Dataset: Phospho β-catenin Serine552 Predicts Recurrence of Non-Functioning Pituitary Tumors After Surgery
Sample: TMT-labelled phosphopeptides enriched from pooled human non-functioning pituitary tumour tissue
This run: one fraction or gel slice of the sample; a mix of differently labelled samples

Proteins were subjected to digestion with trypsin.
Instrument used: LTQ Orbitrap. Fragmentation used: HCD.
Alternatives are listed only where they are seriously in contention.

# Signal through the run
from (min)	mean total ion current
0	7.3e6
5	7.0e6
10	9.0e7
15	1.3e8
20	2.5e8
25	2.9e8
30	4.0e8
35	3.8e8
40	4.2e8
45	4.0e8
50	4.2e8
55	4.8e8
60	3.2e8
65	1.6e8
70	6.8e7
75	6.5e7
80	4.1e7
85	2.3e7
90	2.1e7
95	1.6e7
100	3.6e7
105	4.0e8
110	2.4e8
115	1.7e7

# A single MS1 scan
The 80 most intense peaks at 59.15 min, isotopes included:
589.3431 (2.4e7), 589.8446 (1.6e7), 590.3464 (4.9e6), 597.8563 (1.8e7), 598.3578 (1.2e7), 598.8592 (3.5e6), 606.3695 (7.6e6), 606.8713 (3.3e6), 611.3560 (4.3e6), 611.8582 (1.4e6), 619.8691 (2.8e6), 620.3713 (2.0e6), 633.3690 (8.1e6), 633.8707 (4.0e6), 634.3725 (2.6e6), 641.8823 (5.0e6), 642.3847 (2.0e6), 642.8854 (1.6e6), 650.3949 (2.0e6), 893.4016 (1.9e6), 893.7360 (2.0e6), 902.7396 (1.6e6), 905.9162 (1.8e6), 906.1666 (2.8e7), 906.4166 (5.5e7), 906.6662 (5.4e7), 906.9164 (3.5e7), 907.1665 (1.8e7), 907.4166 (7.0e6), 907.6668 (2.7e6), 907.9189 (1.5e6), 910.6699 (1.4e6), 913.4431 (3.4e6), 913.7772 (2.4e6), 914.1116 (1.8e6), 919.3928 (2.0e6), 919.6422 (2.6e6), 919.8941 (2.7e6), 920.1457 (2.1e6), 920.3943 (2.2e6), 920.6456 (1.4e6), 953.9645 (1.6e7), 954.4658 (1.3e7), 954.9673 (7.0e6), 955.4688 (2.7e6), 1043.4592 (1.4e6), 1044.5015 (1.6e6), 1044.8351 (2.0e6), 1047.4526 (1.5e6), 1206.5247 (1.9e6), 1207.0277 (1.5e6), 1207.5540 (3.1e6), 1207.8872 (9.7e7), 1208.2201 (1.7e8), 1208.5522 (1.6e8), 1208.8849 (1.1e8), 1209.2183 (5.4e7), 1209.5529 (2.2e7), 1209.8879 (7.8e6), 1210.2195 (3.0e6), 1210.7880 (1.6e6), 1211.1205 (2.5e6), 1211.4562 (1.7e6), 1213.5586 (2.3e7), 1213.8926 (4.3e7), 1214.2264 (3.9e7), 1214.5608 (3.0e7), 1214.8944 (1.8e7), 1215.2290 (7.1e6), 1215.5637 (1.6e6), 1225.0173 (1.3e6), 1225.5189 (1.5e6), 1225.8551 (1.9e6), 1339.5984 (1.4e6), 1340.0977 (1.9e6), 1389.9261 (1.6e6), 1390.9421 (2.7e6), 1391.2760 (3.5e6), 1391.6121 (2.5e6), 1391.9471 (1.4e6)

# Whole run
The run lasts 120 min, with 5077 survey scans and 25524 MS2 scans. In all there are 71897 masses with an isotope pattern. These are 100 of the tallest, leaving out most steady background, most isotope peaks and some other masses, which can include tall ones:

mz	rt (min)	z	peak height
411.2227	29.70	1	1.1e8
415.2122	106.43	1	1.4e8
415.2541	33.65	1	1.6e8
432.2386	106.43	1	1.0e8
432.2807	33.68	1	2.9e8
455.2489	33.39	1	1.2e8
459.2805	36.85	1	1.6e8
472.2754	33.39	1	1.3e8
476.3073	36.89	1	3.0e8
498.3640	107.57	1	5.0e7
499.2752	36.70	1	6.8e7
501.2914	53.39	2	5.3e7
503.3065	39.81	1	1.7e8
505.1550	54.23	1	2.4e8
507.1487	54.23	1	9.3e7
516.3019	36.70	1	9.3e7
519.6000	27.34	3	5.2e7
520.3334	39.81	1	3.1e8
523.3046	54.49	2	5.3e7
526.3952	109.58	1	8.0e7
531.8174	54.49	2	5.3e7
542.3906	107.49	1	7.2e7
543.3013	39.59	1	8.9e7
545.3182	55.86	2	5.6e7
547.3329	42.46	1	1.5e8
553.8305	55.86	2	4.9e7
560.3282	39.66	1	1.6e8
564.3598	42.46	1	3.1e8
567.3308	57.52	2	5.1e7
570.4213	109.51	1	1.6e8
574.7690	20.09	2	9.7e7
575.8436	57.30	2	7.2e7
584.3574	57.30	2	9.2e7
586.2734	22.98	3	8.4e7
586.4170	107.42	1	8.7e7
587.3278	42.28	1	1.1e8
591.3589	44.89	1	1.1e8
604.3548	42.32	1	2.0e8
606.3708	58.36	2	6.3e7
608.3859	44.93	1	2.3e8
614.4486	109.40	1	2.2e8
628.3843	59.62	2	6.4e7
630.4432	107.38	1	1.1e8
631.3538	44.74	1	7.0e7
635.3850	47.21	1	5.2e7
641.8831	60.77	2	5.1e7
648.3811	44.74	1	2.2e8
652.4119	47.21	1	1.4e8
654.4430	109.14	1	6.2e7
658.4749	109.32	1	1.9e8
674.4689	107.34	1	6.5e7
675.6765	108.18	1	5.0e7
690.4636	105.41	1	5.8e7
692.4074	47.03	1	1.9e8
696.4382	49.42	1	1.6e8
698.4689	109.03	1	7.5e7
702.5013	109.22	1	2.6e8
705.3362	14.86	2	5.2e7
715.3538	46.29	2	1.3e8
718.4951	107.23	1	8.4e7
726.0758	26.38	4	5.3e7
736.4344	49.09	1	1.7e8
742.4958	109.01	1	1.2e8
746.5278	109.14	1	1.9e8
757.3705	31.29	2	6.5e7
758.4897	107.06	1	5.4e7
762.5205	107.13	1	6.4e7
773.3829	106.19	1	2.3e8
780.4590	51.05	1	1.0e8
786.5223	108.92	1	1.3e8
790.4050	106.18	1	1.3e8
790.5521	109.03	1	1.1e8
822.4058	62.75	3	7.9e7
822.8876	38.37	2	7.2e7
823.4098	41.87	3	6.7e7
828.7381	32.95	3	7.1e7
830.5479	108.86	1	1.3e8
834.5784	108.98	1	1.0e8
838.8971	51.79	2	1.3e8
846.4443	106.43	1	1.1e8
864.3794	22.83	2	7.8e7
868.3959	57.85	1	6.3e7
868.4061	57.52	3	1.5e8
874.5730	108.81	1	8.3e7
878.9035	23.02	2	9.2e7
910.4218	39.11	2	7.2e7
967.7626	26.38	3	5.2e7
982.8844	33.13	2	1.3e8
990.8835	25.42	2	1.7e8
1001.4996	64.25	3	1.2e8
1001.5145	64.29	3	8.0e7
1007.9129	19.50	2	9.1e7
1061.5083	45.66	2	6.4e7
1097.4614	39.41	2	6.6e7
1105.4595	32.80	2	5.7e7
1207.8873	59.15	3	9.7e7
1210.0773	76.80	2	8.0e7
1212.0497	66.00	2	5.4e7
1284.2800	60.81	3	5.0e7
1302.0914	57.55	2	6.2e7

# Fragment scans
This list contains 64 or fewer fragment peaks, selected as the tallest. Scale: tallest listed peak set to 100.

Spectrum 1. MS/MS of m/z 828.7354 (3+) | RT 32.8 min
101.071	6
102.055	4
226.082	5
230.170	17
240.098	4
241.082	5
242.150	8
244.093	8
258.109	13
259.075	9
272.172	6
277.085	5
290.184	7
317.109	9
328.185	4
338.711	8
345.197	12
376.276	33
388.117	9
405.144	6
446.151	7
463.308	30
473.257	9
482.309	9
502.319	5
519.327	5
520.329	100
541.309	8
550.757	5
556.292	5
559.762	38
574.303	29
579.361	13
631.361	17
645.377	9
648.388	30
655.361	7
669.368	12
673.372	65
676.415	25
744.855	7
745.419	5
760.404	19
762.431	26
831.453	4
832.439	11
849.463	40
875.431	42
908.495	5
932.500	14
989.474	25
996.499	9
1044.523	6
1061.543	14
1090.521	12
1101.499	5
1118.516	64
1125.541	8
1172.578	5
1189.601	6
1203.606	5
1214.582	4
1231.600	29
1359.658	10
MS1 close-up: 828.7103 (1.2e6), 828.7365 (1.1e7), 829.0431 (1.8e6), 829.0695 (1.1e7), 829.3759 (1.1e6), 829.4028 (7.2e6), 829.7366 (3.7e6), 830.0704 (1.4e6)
Fragment ions: 376.28 = y_1, 463.31 = y_2, 520.33 = y_3, 648.39 = y_4, 762.43 = y_5, 849.46 = y_6, 996.50 = y_7, 1125.54 = y_8, 345.20 = b_1, 473.26 = b_2, 574.30 = b_3, 673.37 = b_4, 760.40 = b_5, 875.43 = b_6, 989.47 = b_7, 1118.52 = b_8, 1231.60 = b_9, 1359.66 = b_10, 502.32 = y_3-18, 631.36 = y_4-17, 831.45 = y_6-18, 832.44 = y_6-17, 932.50 = y_7-64, 1061.54 = y_8-64, 1189.60 = y_9-64, 556.29 = b_3-18, 655.36 = b_4-18, 1101.50 = b_8-17, 1214.58 = b_9-17, 645.38 = a_4, 1090.52 = a_8, 1203.61 = a_9, 226.08 = internal NE-18, 240.10 = internal QE-18, 242.15 = internal LQ, 244.09 = internal NE, 258.11 = internal QE, 259.08 = internal EM[Oxidation]-18, 277.09 = internal EM[Oxidation], 317.11 = internal SDN, 405.14 = internal QEM[Oxidation], 446.15 = internal SDNE, 101.07 = imm. Q, 102.06 = imm. E, 230.17 = intact tag
Best hit: [TMT6plex]-DQTVSDNELQEM[Oxidation]SNQGSK[TMT6plex] (prob. 99%)
From: Clusterin (CLU, P10909)

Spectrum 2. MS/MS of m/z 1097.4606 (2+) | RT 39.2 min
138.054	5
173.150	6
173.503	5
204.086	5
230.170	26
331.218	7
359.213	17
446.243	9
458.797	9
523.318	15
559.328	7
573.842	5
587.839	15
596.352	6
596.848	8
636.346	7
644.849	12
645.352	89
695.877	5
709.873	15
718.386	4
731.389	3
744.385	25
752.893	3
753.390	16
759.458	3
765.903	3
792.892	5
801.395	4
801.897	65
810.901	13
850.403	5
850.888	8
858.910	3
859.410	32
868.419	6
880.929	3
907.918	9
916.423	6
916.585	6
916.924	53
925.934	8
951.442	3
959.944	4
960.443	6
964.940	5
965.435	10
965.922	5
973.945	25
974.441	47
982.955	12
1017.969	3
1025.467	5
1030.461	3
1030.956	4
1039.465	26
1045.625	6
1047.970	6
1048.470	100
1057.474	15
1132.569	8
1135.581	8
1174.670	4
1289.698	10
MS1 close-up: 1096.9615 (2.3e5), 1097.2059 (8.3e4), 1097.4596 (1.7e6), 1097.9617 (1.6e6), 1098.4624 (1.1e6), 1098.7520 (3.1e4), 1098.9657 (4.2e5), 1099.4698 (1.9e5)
Fragment ions: 359.21 = b_1, 446.24 = b_2, 559.33 = b_3, 916.59 = b_4, 1045.63 = b_5, 1174.67 = b_6, 1289.70 = b_7, 645.35 = b_7^2, 709.87 = b_8^2, 850.89 = b_10^2, 636.35 = b_7-18^2, 744.39 = b_9-98^2, 801.90 = b_10-98^2, 859.41 = b_11-98^2, 916.92 = b_12-98^2, 973.95 = b_13-98^2, 331.22 = a_1, 1048.47 = prec-98^2, 230.17 = intact tag, 974.44 = b_13-98^2 isotope
Best hit: [TMT6plex]-ESLK[TMT6plex]EEDES[Phospho]DDDNM (prob. 99%)
From: Proteasome subunit alpha type-3 (PSMA3, P25788)

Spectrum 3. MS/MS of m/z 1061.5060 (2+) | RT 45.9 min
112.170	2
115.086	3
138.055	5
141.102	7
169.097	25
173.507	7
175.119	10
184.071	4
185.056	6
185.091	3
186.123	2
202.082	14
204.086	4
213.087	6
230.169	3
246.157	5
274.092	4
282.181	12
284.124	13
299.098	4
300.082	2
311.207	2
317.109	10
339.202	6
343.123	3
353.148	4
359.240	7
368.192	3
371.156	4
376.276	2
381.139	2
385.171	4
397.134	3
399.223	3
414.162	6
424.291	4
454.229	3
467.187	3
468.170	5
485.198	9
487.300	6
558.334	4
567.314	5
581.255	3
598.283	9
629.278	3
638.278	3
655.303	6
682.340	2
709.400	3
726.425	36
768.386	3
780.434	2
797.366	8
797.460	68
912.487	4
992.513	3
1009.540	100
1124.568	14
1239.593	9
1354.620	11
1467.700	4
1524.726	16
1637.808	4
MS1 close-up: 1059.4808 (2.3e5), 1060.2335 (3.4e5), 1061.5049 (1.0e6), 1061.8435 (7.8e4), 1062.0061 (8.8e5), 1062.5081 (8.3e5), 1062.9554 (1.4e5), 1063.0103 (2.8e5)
Fragment ions: 175.12 = y_1, 246.16 = y_2, 359.24 = y_3, 487.30 = y_4, 558.33 = y_5, 726.43 = y_7, 797.46 = y_8, 912.49 = y_9, 1009.54 = y_10, 1124.57 = y_11, 1239.59 = y_12, 1354.62 = y_13, 1467.70 = y_14, 1524.73 = y_15, 1637.81 = y_16, 202.08 = b_2, 317.11 = b_3, 414.16 = b_4, 485.20 = b_5, 598.28 = b_6, 655.30 = b_7, 768.39 = b_8, 709.40 = y_7-17, 780.43 = y_8-17, 992.51 = y_10-17, 184.07 = b_2-18, 185.06 = b_2-17, 299.10 = b_3-18, 300.08 = b_3-17, 397.13 = b_4-17, 467.19 = b_5-18, 468.17 = b_5-17, 581.26 = b_6-17, 638.28 = b_7-17, 141.10 = internal PA-28, 169.10 = internal PA, 185.09 = internal DP-28, 213.09 = internal DP, 282.18 = internal PAL, 284.12 = internal DPA, 339.20 = internal PALG, 368.19 = internal PAAQ, 371.16 = internal SDPA, 399.22 = internal LGLD, 567.31 = internal PALGLD
Best hit: NSDPALGLDDDPDAPAAQLAR (prob. 99%)
From: ProSAAS (PCSK1N, Q9UHG2)

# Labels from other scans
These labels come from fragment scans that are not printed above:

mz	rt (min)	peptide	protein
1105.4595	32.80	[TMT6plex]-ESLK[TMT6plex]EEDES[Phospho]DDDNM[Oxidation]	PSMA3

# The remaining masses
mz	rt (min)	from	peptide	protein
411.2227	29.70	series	probably an ethoxylated polymer, in a series with steps of C2H4O	-
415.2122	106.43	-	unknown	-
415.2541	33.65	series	probably an ethoxylated polymer, in a series with steps of C2H4O	-
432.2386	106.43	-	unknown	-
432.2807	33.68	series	probably an ethoxylated polymer, in a series with steps of C2H4O	-
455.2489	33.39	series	probably an ethoxylated polymer, in a series with steps of C2H4O	-
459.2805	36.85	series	probably an ethoxylated polymer, in a series with steps of C2H4O	-
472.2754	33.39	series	probably an ethoxylated polymer, in a series with steps of C2H4O	-
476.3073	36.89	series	probably an ethoxylated polymer, in a series with steps of C2H4O	-
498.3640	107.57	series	probably an ethoxylated polymer, in a series with steps of C2H4O	-
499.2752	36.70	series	probably an ethoxylated polymer, in a series with steps of C2H4O	-
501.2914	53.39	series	probably an ethoxylated polymer, in a series with steps of C2H4O	-
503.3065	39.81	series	probably an ethoxylated polymer, in a series with steps of C2H4O	-
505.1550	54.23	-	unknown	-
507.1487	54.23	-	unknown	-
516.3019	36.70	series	probably an ethoxylated polymer, in a series with steps of C2H4O	-
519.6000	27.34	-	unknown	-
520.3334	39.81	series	probably an ethoxylated polymer, in a series with steps of C2H4O	-
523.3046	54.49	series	probably an ethoxylated polymer, in a series with steps of C2H4O	-
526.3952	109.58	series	probably an ethoxylated polymer, in a series with steps of C2H4O	-
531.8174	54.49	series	probably an ethoxylated polymer, in a series with steps of C2H4O	-
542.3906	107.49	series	probably an ethoxylated polymer, in a series with steps of C2H4O	-
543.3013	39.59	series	probably an ethoxylated polymer, in a series with steps of C2H4O	-
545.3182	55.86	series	probably an ethoxylated polymer, in a series with steps of C2H4O	-
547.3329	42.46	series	probably an ethoxylated polymer, in a series with steps of C2H4O	-
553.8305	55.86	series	probably an ethoxylated polymer, in a series with steps of C2H4O	-
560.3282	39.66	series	probably an ethoxylated polymer, in a series with steps of C2H4O	-
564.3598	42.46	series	probably an ethoxylated polymer, in a series with steps of C2H4O	-
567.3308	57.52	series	probably an ethoxylated polymer, in a series with steps of C2H4O	-
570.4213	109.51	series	probably an ethoxylated polymer, in a series with steps of C2H4O	-
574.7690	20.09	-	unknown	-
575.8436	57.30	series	probably an ethoxylated polymer, in a series with steps of C2H4O	-
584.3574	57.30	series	probably an ethoxylated polymer, in a series with steps of C2H4O	-
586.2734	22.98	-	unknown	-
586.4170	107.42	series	probably an ethoxylated polymer, in a series with steps of C2H4O	-
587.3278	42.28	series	probably an ethoxylated polymer, in a series with steps of C2H4O	-
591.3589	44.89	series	probably an ethoxylated polymer, in a series with steps of C2H4O	-
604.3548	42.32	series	probably an ethoxylated polymer, in a series with steps of C2H4O	-
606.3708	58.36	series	probably an ethoxylated polymer, in a series with steps of C2H4O	-
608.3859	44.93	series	probably an ethoxylated polymer, in a series with steps of C2H4O	-
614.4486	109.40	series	probably an ethoxylated polymer, in a series with steps of C2H4O	-
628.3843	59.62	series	probably an ethoxylated polymer, in a series with steps of C2H4O	-
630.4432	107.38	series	probably an ethoxylated polymer, in a series with steps of C2H4O	-
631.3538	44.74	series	probably an ethoxylated polymer, in a series with steps of C2H4O	-
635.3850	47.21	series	probably an ethoxylated polymer, in a series with steps of C2H4O	-
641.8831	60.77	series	probably an ethoxylated polymer, in a series with steps of C2H4O	-
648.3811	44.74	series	probably an ethoxylated polymer, in a series with steps of C2H4O	-
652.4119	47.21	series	probably an ethoxylated polymer, in a series with steps of C2H4O	-
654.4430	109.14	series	probably an ethoxylated polymer, in a series with steps of C2H4O	-
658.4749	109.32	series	probably an ethoxylated polymer, in a series with steps of C2H4O	-
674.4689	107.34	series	probably an ethoxylated polymer, in a series with steps of C2H4O	-
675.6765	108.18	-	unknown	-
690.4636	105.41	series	probably an ethoxylated polymer, in a series with steps of C2H4O	-
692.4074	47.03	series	probably an ethoxylated polymer, in a series with steps of C2H4O	-
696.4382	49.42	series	probably an ethoxylated polymer, in a series with steps of C2H4O	-
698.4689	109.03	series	probably an ethoxylated polymer, in a series with steps of C2H4O	-
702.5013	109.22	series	probably an ethoxylated polymer, in a series with steps of C2H4O	-
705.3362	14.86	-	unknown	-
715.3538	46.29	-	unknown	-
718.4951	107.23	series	probably an ethoxylated polymer, in a series with steps of C2H4O	-
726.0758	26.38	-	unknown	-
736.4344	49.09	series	probably an ethoxylated polymer, in a series with steps of C2H4O	-
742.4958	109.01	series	probably an ethoxylated polymer, in a series with steps of C2H4O	-
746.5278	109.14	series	probably an ethoxylated polymer, in a series with steps of C2H4O	-
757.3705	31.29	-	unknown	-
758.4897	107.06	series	probably an ethoxylated polymer, in a series with steps of C2H4O	-
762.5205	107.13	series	probably an ethoxylated polymer, in a series with steps of C2H4O	-
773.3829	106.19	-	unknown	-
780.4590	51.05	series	probably an ethoxylated polymer, in a series with steps of C2H4O	-
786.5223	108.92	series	probably an ethoxylated polymer, in a series with steps of C2H4O	-
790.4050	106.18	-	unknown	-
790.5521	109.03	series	probably an ethoxylated polymer, in a series with steps of C2H4O	-
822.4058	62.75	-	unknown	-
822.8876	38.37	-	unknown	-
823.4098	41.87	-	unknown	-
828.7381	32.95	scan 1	[TMT6plex]-DQTVSDNELQEM[Oxidation]SNQGSK[TMT6plex]	CLU
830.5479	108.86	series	probably an ethoxylated polymer, in a series with steps of C2H4O	-
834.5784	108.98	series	probably an ethoxylated polymer, in a series with steps of C2H4O	-
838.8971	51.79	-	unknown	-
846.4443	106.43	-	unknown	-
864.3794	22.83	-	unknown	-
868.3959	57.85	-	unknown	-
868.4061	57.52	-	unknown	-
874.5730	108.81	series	probably an ethoxylated polymer, in a series with steps of C2H4O	-
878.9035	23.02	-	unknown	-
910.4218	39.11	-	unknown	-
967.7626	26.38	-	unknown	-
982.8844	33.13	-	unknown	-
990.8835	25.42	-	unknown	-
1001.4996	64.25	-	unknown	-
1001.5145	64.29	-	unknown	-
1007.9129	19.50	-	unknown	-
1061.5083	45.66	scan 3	NSDPALGLDDDPDAPAAQLAR	PCSK1N
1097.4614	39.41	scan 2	[TMT6plex]-ESLK[TMT6plex]EEDES[Phospho]DDDNM	PSMA3
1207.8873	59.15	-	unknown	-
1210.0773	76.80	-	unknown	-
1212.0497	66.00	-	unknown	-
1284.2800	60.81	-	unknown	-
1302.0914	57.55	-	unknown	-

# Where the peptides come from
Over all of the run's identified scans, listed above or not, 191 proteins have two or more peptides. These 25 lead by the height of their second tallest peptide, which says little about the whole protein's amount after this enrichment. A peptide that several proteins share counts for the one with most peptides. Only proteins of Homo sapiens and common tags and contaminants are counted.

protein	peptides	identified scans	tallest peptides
Albumin (ALB, P02768)	11	30	3.3e7 2.8e7 1.7e7
Secretogranin-1 (CHGB, P05060)	33	65	3.1e7 2.6e7 1.5e7
Chromogranin-A (CHGA, P10645)	29	43	2.5e7 1.2e7 6.0e6
Tubulin alpha-1A chain (TUBA1A, Q71U36) (or a close relative)	5	19	1.1e7 7.6e6 7.5e6
Neural proliferation differentiation and control protein 1 (NPDC1, Q9NQX5)	2	2	1.8e7 6.6e6
Neurosecretory protein VGF (VGF, O15240)	8	13	2.7e7 6.0e6 1.0e6
Transcription elongation factor A protein-like 3 (TCEAL3, Q969E4)	4	11	6.9e6 6.0e6 4.3e6
E3 ubiquitin-protein ligase HUWE1 (HUWE1, Q7Z6Z7)	5	8	6.4e6 5.3e6 9.3e5
Pro-opiomelanocortin (POMC, P01189)	9	12	1.3e7 5.1e6 4.5e6
Fibrinogen beta chain (FGB, P02675)	7	14	1.8e7 4.5e6 2.4e6
Rab GDP dissociation inhibitor alpha (GDI1, P31150)	2	4	1.1e7 4.3e6
Microtubule-associated protein 1B (MAP1B, P46821)	9	21	4.4e6 3.9e6 1.8e6
Small nuclear ribonucleoprotein F (SNRPF, P62306)	2	16	8.9e6 3.8e6
Secretogranin-2 (SCG2, P13521)	6	14	3.1e7 3.7e6 3.3e5
Transitional endoplasmic reticulum ATPase (VCP, P55072)	3	5	1.4e7 3.5e6 2.9e6
Nuclear ubiquitous casein and cyclin-dependent kinase substrate 1 (NUCKS1, Q9H1E3)	5	14	7.0e6 2.7e6 2.1e6
Heat shock protein HSP 90-alpha (HSP90AA1, P07900)	3	8	9.1e6 2.7e6 1.6e6
Proteasome subunit alpha type-3 (PSMA3, P25788)	3	25	6.6e7 2.6e6 1.6e5
Secretogranin-3 (SCG3, Q8WXD2)	5	8	3.1e6 2.5e6 5.1e5
Transformer-2 protein homolog alpha (TRA2A, Q13595)	2	2	3.0e6 2.5e6
Trafficking protein particle complex subunit 3 (TRAPPC3, O43617)	2	2	3.5e6 2.5e6
ProSAAS (PCSK1N, Q9UHG2)	3	8	6.4e7 2.4e6 2.4e5
14-3-3 protein epsilon (YWHAE, P62258)	2	16	4.1e7 2.3e6
SPARC-like protein 1 (SPARCL1, Q14515)	5	15	1.1e7 2.3e6 2.1e5
Nucleolin (NCL, P19338)	3	4	3.4e6 2.2e6 1.9e5